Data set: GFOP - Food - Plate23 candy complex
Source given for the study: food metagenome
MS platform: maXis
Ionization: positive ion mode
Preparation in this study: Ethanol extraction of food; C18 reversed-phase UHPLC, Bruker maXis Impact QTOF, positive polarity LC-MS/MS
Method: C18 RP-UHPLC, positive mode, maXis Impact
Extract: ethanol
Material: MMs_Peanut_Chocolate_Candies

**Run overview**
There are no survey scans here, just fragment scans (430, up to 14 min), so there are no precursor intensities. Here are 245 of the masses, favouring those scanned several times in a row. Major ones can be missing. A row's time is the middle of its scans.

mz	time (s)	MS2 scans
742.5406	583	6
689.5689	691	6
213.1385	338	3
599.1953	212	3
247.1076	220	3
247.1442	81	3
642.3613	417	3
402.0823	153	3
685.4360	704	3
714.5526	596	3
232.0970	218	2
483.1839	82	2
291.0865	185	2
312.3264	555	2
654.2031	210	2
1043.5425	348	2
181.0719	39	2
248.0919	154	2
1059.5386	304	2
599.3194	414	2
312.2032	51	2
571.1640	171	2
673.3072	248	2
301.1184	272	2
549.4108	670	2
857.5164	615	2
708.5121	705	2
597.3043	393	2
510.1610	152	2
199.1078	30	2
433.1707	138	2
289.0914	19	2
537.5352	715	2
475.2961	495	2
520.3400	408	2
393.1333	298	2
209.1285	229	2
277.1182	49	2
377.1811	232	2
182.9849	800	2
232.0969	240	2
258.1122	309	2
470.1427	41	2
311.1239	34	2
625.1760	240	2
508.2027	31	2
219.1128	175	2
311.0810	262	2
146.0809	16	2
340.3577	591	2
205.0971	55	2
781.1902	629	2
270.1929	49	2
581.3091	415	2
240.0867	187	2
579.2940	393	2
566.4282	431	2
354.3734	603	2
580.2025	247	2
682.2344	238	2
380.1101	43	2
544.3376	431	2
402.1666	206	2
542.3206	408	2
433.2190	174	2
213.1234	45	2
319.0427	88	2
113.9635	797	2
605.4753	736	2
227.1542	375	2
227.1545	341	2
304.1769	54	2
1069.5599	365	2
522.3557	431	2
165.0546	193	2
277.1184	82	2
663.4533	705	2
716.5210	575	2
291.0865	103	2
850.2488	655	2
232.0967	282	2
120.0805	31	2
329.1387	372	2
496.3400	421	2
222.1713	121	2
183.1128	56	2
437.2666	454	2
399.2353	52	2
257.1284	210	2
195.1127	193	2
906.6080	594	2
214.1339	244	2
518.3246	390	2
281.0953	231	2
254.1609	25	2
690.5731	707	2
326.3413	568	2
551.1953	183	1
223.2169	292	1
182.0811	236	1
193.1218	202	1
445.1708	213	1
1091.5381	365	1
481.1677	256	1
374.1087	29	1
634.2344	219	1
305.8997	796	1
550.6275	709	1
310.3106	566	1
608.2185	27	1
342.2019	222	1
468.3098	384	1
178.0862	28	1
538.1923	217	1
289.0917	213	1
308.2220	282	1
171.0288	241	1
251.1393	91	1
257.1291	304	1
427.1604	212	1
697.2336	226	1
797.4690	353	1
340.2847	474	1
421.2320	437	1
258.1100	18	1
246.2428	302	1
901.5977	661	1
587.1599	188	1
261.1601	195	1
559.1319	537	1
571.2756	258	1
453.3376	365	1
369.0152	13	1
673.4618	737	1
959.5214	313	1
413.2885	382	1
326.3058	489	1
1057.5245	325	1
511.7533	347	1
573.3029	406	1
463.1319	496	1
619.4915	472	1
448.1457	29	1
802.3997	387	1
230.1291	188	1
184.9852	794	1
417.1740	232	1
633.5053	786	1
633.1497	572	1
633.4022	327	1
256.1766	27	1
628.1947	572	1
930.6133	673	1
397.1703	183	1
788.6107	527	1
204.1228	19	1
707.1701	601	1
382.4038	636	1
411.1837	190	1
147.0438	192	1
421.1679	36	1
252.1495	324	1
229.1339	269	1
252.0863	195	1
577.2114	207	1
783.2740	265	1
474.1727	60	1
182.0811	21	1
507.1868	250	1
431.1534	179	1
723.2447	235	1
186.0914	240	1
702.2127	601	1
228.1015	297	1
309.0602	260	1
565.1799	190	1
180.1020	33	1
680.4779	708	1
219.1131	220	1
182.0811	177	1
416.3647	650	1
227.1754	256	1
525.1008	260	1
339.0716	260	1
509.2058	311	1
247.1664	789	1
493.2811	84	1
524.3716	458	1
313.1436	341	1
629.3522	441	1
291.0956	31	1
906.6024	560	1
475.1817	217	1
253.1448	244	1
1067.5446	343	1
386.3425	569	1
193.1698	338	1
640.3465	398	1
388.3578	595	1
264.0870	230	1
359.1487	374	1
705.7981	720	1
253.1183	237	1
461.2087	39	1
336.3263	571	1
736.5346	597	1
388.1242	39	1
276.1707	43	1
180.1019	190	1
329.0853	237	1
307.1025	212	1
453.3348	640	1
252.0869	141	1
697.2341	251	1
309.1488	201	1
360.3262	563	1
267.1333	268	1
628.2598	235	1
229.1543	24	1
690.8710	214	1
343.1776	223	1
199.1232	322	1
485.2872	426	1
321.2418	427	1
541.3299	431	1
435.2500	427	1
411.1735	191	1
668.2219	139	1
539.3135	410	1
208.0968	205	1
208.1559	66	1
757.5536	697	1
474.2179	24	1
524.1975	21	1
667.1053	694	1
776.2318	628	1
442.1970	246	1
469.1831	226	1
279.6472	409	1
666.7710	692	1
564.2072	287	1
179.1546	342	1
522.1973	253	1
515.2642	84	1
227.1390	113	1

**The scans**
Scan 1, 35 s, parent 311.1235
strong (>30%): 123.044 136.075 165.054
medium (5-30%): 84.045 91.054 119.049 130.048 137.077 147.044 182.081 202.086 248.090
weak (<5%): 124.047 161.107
[M+H]+ of Glutamyltyrosine (C14H18N2O6); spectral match. NC(CCC(O)=NC(Cc1ccc(O)cc1)C(=O)O)C(=O)O Regioisomers cannot be ruled out by MS2.
Annotated peaks:
  84.045: C4H6NO+
  91.054: C7H7+ benzyl/tropylium
  119.049: C8H7O+
  123.044: C7H7O2+
  136.075: C8H10NO+ tyrosine immonium
  147.044: C9H7O2+
  165.054: C9H9O3+ from *C(Cc1ccc(O)cc1)C(=O)O
  182.081: C9H12NO3+
  202.086: C12H12NO2+
  248.090: C13H14NO4+ (loss of CH5NO2)

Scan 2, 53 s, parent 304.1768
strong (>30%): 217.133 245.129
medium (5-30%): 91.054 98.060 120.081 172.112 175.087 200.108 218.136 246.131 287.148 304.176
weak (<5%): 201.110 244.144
[M+H]+ of C15H21N5O2; probably N=C(N)NCCCC1NC(=O)C(Cc2ccccc2)NC1=O or a near isomer.
Annotated peaks:
  91.054: C7H7+
  98.060: C5H8NO+
  120.081: C8H10N+
  172.112: C12H14N+
  175.087: C10H11N2O+
  217.133: C13H17N2O+ (loss of C2H5N3O)
  245.129: C14H17N2O2+ (loss of CH5N3)
  304.176: C15H22N5O2+ (precursor)

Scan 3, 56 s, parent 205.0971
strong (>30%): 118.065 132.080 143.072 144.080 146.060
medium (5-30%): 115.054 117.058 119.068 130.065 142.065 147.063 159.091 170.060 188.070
Tryptophan, C11H12N2O2, [M+H]+, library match (level 2). SMILES NC(Cc1c[nH]c2ccccc12)C(=O)O.
Annotated peaks:
  115.054: C9H7+ (loss of C2H6N2O2)
  118.065: C8H8N+ from *c1c[nH]c2ccccc12
  130.065: C9H8N+ indolylmethyl (quinolinium)
  132.080: C9H10N+ from *Cc1c[nH]c2ccccc12
  142.065: C10H8N+ (loss of CH5NO2)
  143.072: C10H9N+•
  144.080: C10H10N+ (loss of CH3NO2)
  146.060: C9H8NO+ (loss of C2H5NO)
  159.091: C10H11N2+ tryptophan immonium
  170.060: C11H8NO+ (loss of H2O + NH3)
  188.070: C11H10NO2+ (loss of NH3)

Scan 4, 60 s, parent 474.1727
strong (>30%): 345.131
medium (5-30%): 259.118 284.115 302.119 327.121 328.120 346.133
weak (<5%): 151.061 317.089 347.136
Likely Folinic acid, Nc1nc(=O)c2c([nH]1)NCC(CNc1ccc(C(=O)NC(CCC(=O)O)C(=O)O)cc1)N2C=O (C20H23N7O7, [M+H]+).
Ranked candidates for C20H23N7O7 [M+H]+:
  Folinic acid, Nc1nc(=O)c2c([nH]1)NCC(CNc1ccc(C(=O)NC(CCC(=O)O)C(=O)O)cc1)N2C=O: 0.74
  CN1C(=O)c2nc(N)nc(=O)n2CC1CNc1ccc(C(=O)NC(CCC(=O)O)C(=O)O)cc1: 0.05
  10-Formyltetrahydrofolate, Nc1nc2c(c(=O)[nH]1)NC(CN(C=O)c1ccc(C(=O)NC(CCC(=O)O)C(=O)O)cc1)CN2: 0.03
  not listed: 0.18
Annotated peaks:
  151.061: C6H7N4O+

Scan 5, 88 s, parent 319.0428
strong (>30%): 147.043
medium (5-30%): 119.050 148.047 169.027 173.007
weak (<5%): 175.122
Likely Coutaric acid, O=C(C=Cc1ccc(O)cc1)OC(C(=O)O)C(O)C(=O)O (C13H12O8, [M+Na]+).
Ranked candidates for C13H12O8 [M+Na]+:
  Coutaric acid, O=C(C=Cc1ccc(O)cc1)OC(C(=O)O)C(O)C(=O)O: 0.74
  O=C(C=Cc1ccc(O)cc1)OC(=O)C(O)C(O)C(=O)O: 0.03
  not listed: 0.23
Annotated peaks:
  119.050: C8H7O+ from *C=Cc1ccc(O)cc1
  147.043: C9H7O2+ coumaroyl acylium
  173.007: C6H5O6+

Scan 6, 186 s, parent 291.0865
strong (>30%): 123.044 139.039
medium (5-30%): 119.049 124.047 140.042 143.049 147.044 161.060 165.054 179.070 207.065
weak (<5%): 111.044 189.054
Putatively epicatechin (C15H14O6, [M+H]+): Oc1cc(O)c2c(c1)OC(c1ccc(O)c(O)c1)C(O)C2 The spectrum does not separate it from 3`,4,4`,5,7-Pentahydroxyflavan (Oc1cc(O)c2c(c1)OC(c1ccc(O)c(O)c1)CC2O).
Annotated peaks:
  111.044: C6H7O2+
  119.049: C8H7O+
  123.044: C7H7O2+
  139.039: C7H7O3+
  143.049: C10H7O+
  147.044: C9H7O2+
  161.060: C10H9O2+
  165.054: C9H9O3+
  179.070: C10H11O3+
  189.054: C11H9O3+
  207.065: C11H11O4+ (loss of C4H4O2)

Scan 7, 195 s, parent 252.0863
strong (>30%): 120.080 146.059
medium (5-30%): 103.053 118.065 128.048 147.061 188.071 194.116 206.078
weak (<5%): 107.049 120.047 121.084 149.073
Tentatively n-carboxyacetyl-d-phenylalanine, O=C(O)CC(=O)NC(Cc1ccccc1)C(=O)O (C12H13NO5, [M+H]+).
Ranked candidates for C12H13NO5 [M+H]+:
  n-carboxyacetyl-d-phenylalanine, O=C(O)CC(=O)NC(Cc1ccccc1)C(=O)O: 0.52
  not listed: 0.48
Annotated peaks:
  107.049: C7H7O+
  118.065: C8H8N+
  120.080: C8H10N+
  128.048: C9H6N+
  146.059: C9H8NO+
  188.071: C11H10NO2+ (loss of CH2O2 + H2O)

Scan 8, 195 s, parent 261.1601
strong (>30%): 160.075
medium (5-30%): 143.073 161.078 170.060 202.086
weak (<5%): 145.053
Tentatively COC(=O)C(Cc1c[nH]c2ccccc12)[N+](C)(C)C (C15H21N2O2, [M]+).
Ranked candidates for C15H21N2O2 [M]+:
  COC(=O)C(Cc1c[nH]c2ccccc12)[N+](C)(C)C: 0.55
  not listed: 0.45
Annotated peaks:
  143.073: C10H9N+•
  160.075: C10H10NO+
  202.086: C12H12NO2+ (loss of C3H9N)

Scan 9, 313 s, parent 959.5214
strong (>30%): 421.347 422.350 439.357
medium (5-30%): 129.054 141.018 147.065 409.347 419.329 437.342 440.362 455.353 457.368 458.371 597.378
Tentatively CC1OC(OC2C(OC3C(OC4CCC5(C)C(CCC6(C)C5CC=C5C7CC(C)(CO)CC(O)C7(C)CCC56C)C4(C)CO)OC(C(=O)O)C(O)C3O)OC(CO)C(O)C2O)C(O)C(O)C1O or a related isomer (C48H78O19, [M+H]+).
Ranked candidates for C48H78O19 [M+H]+:
  CC1OC(OC2C(OC3C(OC4CCC5(C)C(CCC6(C)C5CC=C5C7CC(C)(CO)CC(O)C7(C)CCC56C)C4(C)CO)OC(C(=O)O)C(O)C3O)OC(CO)C(O)C2O)C(O)C(O)C1O: 0.15
  soyasaponin A3, CC1OC(OC2C(OC3C(OC4CCC5(C)C(CCC6(C)C5CC=C5C7CC(C)(C)C(O)C(O)C7(C)CCC56C)C4(C)CO)OC(C(=O)O)C(O)C3O)OC(CO)C(O)C2O)C(O)C(O)C1O: 0.12
  not listed: 0.73
Annotated peaks:
  129.054: C6H9O3+
  141.018: C6H5O4+
  147.065: C6H11O4+
  409.347: C29H45O+
  419.329: C30H43O+
  421.347: C30H45O+
  437.342: C30H45O2+
  439.357: C30H47O2+
  455.353: C30H47O3+
  457.368: C30H49O3+
  597.378: C36H53O7+

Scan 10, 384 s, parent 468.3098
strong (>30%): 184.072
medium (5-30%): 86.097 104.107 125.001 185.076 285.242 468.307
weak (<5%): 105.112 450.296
lysophosphatidylcholine; LPC 14:0; C22H46NO7P; [M+H]+. The spectrum gives chain length, not branching or attachment site.
Annotated peaks:
  86.097: C5H12N+
  104.107: C5H14NO+
  184.072: C5H15NO4P+
  285.242: C17H33O3+
  450.296: C22H45NO6P+ (loss of H2O)
  468.307: C22H47NO7P+ (precursor)

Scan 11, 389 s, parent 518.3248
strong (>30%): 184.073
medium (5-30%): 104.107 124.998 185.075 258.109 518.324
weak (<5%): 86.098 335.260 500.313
LPC 18:3, C26H48NO7P, [M+H]+; lysophosphatidylcholine by its class-specific fragments. The chain is known only by its carbons and double bonds.
Annotated peaks:
  104.107: C5H14NO+
  184.073: C5H15NO4P+
  258.109: C8H21NO6P+
  500.313: C26H47NO6P+ (loss of H2O)
  518.324: C26H49NO7P+ (precursor)

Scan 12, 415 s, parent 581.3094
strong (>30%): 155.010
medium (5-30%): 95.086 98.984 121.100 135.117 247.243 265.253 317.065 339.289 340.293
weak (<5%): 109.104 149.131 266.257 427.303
Tentatively the lipid LPI 18:1 (C27H51O12P, [M+H-H2O]+).
Annotated peaks:
  95.086: C7H11+
  98.984: H4O4P+
  121.100: C9H13+
  135.117: C10H15+
  155.010: C3H8O5P+
  265.253: C18H33O+
  339.289: C21H39O3+

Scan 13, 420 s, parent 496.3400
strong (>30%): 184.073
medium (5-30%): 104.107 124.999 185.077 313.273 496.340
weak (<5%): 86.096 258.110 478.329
[M+H]+ of LPC 16:0, C24H50NO7P (rule-based lipid annotation).
Annotated peaks:
  86.096: C5H12N+
  104.107: C5H14NO+
  124.999: C2H6O4P+
  184.073: C5H15NO4P+
  313.273: C19H37O3+
  496.340: C24H51NO7P+ (precursor)

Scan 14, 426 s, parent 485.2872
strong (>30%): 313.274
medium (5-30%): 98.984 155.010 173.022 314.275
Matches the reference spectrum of LPG 16:0: C22H45O9P, ion [M+H]+. Branching and the place of the chain on the backbone are not determined.
Annotated peaks:
  155.010: C3H8O5P+
  173.022: C3H10O6P+
  313.274: C19H37O3+

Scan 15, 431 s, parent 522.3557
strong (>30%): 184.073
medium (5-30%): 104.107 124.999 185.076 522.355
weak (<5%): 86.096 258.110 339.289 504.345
Lipid: LPC 18:1 (C26H52NO7P, [M+H]+). Double-bond position and branching are not determined.
Annotated peaks:
  104.107: C5H14NO+
  124.999: C2H6O4P+
  184.073: C5H15NO4P+
  339.289: C21H39O3+
  504.345: C26H51NO6P+ (loss of H2O)
  522.355: C26H53NO7P+ (precursor)

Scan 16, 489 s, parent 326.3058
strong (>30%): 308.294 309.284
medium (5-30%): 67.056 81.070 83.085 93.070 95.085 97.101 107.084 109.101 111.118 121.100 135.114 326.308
Tentatively the lipid NAE 18:1 (C20H39NO2, [M+H]+).
Annotated peaks:
  81.070: C6H9+
  83.085: C6H11+
  93.070: C7H9+
  95.085: C7H11+
  97.101: C7H13+
  109.101: C8H13+
  121.100: C9H13+
  308.294: C20H38NO+ (loss of H2O)
  326.308: C20H40NO2+ (precursor)

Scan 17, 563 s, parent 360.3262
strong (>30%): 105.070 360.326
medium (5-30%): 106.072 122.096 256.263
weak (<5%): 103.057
[M+H]+ of C24H41NO; probably C16 0 N-Acyl 2-phenylethylamine, CCCCCCCCCCCCCCCC(=O)NCCc1ccccc1 or a near isomer.
Annotated peaks:
  105.070: C8H9+
  122.096: C8H12N+
  256.263: C16H34NO+
  360.326: C24H42NO+ (precursor)

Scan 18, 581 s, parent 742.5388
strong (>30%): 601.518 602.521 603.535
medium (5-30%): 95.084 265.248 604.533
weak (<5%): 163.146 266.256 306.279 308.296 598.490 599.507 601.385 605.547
Fragments are those of a phosphatidylethanolamine. Mass fits PE 36:3, C41H76NO8P, as [M+H]+. Sum composition; the individual chains are not resolved.
Annotated peaks:
  306.279: C20H36NO+
  601.518: C39H69O4+
  603.535: C39H71O4+
  605.547: C39H73O4+

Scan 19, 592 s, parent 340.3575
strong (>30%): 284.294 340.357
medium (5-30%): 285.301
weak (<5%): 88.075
Tentatively N-butyloctadecanamide, CCCCCCCCCCCCCCCCCC(=O)NCCCC or a related isomer (C22H45NO, [M+H]+).
Ranked candidates for C22H45NO [M+H]+:
  N-butyloctadecanamide, CCCCCCCCCCCCCCCCCC(=O)NCCCC: 0.13
  not listed: 0.87
Annotated peaks:
  284.294: C18H38NO+ (loss of C4H8)
  340.357: C22H46NO+ (precursor)

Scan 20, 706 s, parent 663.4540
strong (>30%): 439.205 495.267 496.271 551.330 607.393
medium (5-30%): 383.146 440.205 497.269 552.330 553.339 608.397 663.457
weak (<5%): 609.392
Neutral formula C42H63O4P ([M+H]+); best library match Tris(2,4-di-tert-butylphenyl)phosphate, SMILES CC(C)(C)c1ccc(OP(=O)(Oc2ccc(C(C)(C)C)cc2C(C)(C)C)Oc2ccc(C(C)(C)C)cc2C(C)(C)C)c(C(C)(C)C)c1.
Annotated peaks:
  495.267: C30H40O4P+
  551.330: C34H48O4P+
  608.397: C38H57O4P+•
  663.457: C42H64O4P+ (precursor)

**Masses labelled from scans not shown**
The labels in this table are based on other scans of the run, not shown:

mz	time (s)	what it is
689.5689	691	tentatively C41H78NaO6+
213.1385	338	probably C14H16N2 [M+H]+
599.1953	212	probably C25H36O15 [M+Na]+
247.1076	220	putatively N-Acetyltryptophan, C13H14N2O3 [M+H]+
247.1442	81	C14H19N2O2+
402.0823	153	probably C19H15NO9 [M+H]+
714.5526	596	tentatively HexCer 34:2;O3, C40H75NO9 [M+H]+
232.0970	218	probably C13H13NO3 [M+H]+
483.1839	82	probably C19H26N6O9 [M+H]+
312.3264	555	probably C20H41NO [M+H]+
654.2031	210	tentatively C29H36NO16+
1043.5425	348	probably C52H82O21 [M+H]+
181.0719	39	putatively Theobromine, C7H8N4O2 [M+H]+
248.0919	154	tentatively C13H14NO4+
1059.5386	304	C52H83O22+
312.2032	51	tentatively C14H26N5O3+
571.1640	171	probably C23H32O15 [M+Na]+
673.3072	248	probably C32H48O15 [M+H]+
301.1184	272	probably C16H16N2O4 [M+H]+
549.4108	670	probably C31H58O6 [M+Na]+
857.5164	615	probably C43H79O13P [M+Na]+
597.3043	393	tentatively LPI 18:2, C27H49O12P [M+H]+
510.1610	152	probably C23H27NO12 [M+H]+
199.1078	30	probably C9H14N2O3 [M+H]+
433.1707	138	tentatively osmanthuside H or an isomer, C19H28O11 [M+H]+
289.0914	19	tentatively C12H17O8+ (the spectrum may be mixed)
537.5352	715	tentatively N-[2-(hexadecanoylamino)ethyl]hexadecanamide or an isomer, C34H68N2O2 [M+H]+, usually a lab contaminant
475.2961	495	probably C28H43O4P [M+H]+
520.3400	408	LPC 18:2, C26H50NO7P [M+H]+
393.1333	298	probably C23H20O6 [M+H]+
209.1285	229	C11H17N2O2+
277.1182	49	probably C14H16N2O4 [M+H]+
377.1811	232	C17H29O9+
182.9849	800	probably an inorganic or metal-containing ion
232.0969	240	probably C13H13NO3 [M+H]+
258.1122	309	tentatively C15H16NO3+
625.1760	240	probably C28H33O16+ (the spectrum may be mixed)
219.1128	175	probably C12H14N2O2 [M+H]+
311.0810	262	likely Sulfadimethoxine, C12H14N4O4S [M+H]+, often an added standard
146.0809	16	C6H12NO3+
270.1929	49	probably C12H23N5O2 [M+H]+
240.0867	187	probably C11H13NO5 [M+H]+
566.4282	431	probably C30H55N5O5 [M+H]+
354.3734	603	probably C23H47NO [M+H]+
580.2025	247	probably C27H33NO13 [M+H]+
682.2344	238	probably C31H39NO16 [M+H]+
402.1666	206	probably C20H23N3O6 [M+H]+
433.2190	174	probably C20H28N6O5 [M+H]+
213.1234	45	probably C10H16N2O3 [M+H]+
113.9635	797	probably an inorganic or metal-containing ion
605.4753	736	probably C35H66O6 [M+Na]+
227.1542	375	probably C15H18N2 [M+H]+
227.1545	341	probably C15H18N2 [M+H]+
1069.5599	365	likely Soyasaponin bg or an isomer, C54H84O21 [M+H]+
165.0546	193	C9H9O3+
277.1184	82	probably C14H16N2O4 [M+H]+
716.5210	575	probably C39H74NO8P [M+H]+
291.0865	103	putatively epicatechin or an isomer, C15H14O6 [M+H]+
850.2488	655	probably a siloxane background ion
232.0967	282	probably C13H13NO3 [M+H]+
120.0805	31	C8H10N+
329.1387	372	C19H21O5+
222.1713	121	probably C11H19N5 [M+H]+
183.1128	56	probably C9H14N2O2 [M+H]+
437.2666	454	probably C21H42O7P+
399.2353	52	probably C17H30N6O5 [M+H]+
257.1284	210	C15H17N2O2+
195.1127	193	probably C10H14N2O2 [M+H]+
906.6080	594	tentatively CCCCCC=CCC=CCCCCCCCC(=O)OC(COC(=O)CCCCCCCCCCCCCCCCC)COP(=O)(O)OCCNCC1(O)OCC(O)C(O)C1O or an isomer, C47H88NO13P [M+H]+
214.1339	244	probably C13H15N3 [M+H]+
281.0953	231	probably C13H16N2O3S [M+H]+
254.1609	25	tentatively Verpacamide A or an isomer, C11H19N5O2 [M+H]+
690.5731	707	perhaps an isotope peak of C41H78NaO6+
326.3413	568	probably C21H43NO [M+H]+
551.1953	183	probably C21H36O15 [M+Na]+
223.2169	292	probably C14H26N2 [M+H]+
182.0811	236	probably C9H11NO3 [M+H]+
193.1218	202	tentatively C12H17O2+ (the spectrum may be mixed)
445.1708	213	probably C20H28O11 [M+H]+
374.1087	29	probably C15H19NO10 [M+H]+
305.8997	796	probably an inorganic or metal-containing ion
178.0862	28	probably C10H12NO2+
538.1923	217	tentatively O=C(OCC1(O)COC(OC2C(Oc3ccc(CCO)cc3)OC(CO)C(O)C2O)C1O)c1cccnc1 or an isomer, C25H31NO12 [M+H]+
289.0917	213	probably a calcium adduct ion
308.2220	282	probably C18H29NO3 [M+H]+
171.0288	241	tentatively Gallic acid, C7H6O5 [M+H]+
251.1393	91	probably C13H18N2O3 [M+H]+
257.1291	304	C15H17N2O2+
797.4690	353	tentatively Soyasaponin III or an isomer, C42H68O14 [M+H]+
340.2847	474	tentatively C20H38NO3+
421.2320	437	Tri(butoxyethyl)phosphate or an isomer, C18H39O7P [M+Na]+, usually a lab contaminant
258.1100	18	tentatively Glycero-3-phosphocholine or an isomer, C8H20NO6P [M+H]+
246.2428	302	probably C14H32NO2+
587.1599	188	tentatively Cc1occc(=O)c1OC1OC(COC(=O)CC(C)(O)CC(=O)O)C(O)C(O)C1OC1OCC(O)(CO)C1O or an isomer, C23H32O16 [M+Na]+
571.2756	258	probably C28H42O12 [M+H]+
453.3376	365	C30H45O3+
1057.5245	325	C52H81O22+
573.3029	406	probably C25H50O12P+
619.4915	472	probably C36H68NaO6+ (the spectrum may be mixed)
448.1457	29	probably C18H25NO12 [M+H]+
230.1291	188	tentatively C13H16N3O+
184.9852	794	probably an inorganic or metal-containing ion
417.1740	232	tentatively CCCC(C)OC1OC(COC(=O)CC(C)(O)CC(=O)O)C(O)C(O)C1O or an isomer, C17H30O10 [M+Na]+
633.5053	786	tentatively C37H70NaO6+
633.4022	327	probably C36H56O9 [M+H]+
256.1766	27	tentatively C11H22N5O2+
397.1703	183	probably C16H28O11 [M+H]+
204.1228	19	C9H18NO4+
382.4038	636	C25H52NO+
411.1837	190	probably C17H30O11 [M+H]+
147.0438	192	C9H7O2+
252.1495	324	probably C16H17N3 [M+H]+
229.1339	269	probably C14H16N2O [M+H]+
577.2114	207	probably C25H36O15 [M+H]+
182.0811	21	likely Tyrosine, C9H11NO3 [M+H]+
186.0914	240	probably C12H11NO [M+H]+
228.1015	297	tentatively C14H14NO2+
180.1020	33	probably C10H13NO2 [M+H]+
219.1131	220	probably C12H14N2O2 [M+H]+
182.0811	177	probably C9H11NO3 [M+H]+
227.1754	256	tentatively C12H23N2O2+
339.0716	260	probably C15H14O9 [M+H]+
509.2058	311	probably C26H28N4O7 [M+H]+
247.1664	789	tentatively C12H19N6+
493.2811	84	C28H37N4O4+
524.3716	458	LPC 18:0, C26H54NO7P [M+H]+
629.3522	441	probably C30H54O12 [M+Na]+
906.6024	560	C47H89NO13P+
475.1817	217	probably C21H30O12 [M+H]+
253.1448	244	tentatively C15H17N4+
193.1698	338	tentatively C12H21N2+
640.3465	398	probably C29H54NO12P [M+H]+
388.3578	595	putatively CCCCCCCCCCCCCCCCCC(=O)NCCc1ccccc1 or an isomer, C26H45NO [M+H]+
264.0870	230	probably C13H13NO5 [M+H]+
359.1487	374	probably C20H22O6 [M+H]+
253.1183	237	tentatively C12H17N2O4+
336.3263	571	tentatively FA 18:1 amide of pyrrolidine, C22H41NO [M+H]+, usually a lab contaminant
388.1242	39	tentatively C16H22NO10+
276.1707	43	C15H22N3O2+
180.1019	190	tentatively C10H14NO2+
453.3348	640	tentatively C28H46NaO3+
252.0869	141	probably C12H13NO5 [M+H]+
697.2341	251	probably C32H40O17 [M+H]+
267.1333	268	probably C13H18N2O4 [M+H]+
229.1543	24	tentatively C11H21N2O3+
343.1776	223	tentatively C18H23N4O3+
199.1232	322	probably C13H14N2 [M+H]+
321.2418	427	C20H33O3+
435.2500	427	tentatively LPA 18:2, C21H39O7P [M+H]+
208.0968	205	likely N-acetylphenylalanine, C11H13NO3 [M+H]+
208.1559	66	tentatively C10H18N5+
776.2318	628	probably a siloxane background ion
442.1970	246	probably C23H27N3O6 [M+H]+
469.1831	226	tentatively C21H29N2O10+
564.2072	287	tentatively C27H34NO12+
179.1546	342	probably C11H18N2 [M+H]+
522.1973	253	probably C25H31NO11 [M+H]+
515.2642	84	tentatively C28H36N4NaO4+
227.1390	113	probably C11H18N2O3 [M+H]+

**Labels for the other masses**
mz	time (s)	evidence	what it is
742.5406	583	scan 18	PE 36:3, C41H76NO8P [M+H]+
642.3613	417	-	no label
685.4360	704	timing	probably [M+Na]+ of the molecule that gives 663.4533 (putatively Tris(2,4-di-tert-butylphenyl)phosphate), usually a lab contaminant
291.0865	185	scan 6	putatively epicatechin or an isomer, C15H14O6 [M+H]+
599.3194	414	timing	probably [M+H]+ of the molecule that gives 581.3091 (tentatively LPI 18:1)
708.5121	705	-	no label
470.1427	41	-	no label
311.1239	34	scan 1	putatively Glutamyltyrosine, C14H18N2O6 [M+H]+
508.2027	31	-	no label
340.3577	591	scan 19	tentatively N-butyloctadecanamide or an isomer, C22H45NO [M+H]+
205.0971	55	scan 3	putatively Tryptophan, C11H12N2O2 [M+H]+
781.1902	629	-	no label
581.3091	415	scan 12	tentatively LPI 18:1, C27H51O12P [M+H-H2O]+
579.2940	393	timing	probably [M+H-H2O]+ of the molecule that gives 597.3043 (tentatively LPI 18:2)
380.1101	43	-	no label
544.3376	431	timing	probably [M+Na]+ of the molecule that gives 522.3557 (LPC 18:1)
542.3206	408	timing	probably [M+Na]+ of the molecule that gives 520.3400 (LPC 18:2)
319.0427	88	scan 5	likely Coutaric acid, C13H12O8 [M+Na]+
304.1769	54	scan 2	likely N=C(N)NCCCC1NC(=O)C(Cc2ccccc2)NC1=O or an isomer, C15H21N5O2 [M+H]+
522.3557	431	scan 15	LPC 18:1, C26H52NO7P [M+H]+
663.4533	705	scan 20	putatively Tris(2,4-di-tert-butylphenyl)phosphate, C42H63O4P [M+H]+, usually a lab contaminant
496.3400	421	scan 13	LPC 16:0, C24H50NO7P [M+H]+
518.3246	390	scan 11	LPC 18:3, C26H48NO7P [M+H]+
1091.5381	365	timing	probably [M+Na]+ of the molecule that gives 1069.5599 (likely Soyasaponin bg or an isomer)
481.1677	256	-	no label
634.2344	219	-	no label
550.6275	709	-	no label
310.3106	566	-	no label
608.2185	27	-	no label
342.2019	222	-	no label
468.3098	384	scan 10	LPC 14:0, C22H46NO7P [M+H]+
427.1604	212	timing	probably [M+H-H2O]+ of the molecule that gives 445.1708 (C20H28O11)
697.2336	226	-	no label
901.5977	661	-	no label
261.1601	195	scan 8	tentatively COC(=O)C(Cc1c[nH]c2ccccc12)[N+](C)(C)C, C15H21N2O2 [M]+
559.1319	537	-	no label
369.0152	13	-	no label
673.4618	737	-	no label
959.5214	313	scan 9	tentatively CC1OC(OC2C(OC3C(OC4CCC5(C)C(CCC6(C)C5CC=C5C7CC(C)(CO)CC(O)C7(C)CCC56C)C4(C)CO)OC(C(=O)O)C(O)C3O)OC(CO)C(O)C2O)C(O)C(O)C1O or an isomer, C48H78O19 [M+H]+
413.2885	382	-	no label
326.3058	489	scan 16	tentatively NAE 18:1, C20H39NO2 [M+H]+
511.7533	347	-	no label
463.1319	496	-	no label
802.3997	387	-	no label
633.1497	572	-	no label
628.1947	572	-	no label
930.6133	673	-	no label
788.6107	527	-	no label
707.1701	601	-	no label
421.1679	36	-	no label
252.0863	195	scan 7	tentatively n-carboxyacetyl-d-phenylalanine, C12H13NO5 [M+H]+
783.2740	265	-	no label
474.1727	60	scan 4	likely Folinic acid, C20H23N7O7 [M+H]+
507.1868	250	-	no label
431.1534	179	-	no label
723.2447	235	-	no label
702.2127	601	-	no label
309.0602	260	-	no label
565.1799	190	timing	probably [M+H]+ of the molecule that gives 587.1599 (C23H32O16)
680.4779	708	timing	probably [M+NH4]+ of the molecule that gives 663.4533 (putatively Tris(2,4-di-tert-butylphenyl)phosphate), usually a lab contaminant
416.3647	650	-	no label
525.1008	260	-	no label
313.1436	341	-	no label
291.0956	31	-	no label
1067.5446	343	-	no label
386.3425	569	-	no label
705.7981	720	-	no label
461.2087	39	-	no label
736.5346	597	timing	probably [M+Na]+ of the molecule that gives 714.5526 (tentatively HexCer 34:2;O3)
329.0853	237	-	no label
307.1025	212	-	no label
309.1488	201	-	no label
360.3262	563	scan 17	likely C16 0 N-Acyl 2-phenylethylamine or an isomer, C24H41NO [M+H]+
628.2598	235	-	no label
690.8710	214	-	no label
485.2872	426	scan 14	putatively LPG 16:0, C22H45O9P [M+H]+
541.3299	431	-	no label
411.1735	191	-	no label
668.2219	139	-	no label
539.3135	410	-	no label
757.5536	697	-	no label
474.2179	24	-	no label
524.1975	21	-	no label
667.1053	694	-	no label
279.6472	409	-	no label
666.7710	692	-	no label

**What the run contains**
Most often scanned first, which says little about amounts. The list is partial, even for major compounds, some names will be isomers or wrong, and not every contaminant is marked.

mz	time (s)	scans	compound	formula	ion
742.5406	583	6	PE 36:3	C41H76NO8P	[M+H]+
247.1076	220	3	putatively N-Acetyltryptophan	C13H14N2O3	[M+H]+
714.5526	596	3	tentatively HexCer 34:2;O3	C40H75NO9	[M+H]+
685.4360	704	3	putatively Tris(2,4-di-tert-butylphenyl)phosphate, usually a lab contaminant	C42H63O4P	probably [M+Na]+
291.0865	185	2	putatively epicatechin or an isomer	C15H14O6	[M+H]+
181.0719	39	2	putatively Theobromine	C7H8N4O2	[M+H]+
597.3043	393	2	tentatively LPI 18:2	C27H49O12P	[M+H]+
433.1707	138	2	tentatively osmanthuside H or an isomer	C19H28O11	[M+H]+
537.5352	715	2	tentatively N-[2-(hexadecanoylamino)ethyl]hexadecanamide or an isomer, usually a lab contaminant	C34H68N2O2	[M+H]+
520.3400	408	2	LPC 18:2	C26H50NO7P	[M+H]+
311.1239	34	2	putatively Glutamyltyrosine	C14H18N2O6	[M+H]+
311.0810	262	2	likely Sulfadimethoxine, often an added standard	C12H14N4O4S	[M+H]+
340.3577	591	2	tentatively N-butyloctadecanamide or an isomer	C22H45NO	[M+H]+
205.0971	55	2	putatively Tryptophan	C11H12N2O2	[M+H]+
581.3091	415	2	tentatively LPI 18:1	C27H51O12P	[M+H-H2O]+
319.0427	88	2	likely Coutaric acid	C13H12O8	[M+Na]+
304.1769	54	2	likely N=C(N)NCCCC1NC(=O)C(Cc2ccccc2)NC1=O or an isomer	C15H21N5O2	[M+H]+
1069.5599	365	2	likely Soyasaponin bg or an isomer	C54H84O21	[M+H]+
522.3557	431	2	LPC 18:1	C26H52NO7P	[M+H]+
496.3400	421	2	LPC 16:0	C24H50NO7P	[M+H]+
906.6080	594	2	tentatively CCCCCC=CCC=CCCCCCCCC(=O)OC(COC(=O)CCCCCCCCCCCCCCCCC)COP(=O)(O)OCCNCC1(O)OCC(O)C(O)C1O or an isomer	C47H88NO13P	[M+H]+
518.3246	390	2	LPC 18:3	C26H48NO7P	[M+H]+
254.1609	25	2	tentatively Verpacamide A or an isomer	C11H19N5O2	[M+H]+
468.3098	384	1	LPC 14:0	C22H46NO7P	[M+H]+
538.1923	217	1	tentatively O=C(OCC1(O)COC(OC2C(Oc3ccc(CCO)cc3)OC(CO)C(O)C2O)C1O)c1cccnc1 or an isomer	C25H31NO12	[M+H]+
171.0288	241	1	tentatively Gallic acid	C7H6O5	[M+H]+
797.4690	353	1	tentatively Soyasaponin III or an isomer	C42H68O14	[M+H]+
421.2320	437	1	Tri(butoxyethyl)phosphate or an isomer, usually a lab contaminant	C18H39O7P	[M+Na]+
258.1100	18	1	tentatively Glycero-3-phosphocholine or an isomer	C8H20NO6P	[M+H]+
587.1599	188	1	tentatively Cc1occc(=O)c1OC1OC(COC(=O)CC(C)(O)CC(=O)O)C(O)C(O)C1OC1OCC(O)(CO)C1O or an isomer	C23H32O16	[M+Na]+
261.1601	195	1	tentatively COC(=O)C(Cc1c[nH]c2ccccc12)[N+](C)(C)C	C15H21N2O2	[M]+
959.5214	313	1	tentatively CC1OC(OC2C(OC3C(OC4CCC5(C)C(CCC6(C)C5CC=C5C7CC(C)(CO)CC(O)C7(C)CCC56C)C4(C)CO)OC(C(=O)O)C(O)C3O)OC(CO)C(O)C2O)C(O)C(O)C1O or an isomer	C48H78O19	[M+H]+
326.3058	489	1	tentatively NAE 18:1	C20H39NO2	[M+H]+
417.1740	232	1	tentatively CCCC(C)OC1OC(COC(=O)CC(C)(O)CC(=O)O)C(O)C(O)C1O or an isomer	C17H30O10	[M+Na]+
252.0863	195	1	tentatively n-carboxyacetyl-d-phenylalanine	C12H13NO5	[M+H]+
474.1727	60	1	likely Folinic acid	C20H23N7O7	[M+H]+
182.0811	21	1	likely Tyrosine	C9H11NO3	[M+H]+
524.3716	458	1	LPC 18:0	C26H54NO7P	[M+H]+
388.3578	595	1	putatively CCCCCCCCCCCCCCCCCC(=O)NCCc1ccccc1 or an isomer	C26H45NO	[M+H]+
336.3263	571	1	tentatively FA 18:1 amide of pyrrolidine, usually a lab contaminant	C22H41NO	[M+H]+
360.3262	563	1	likely C16 0 N-Acyl 2-phenylethylamine or an isomer	C24H41NO	[M+H]+
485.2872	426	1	putatively LPG 16:0	C22H45O9P	[M+H]+
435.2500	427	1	tentatively LPA 18:2	C21H39O7P	[M+H]+
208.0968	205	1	likely N-acetylphenylalanine	C11H13NO3	[M+H]+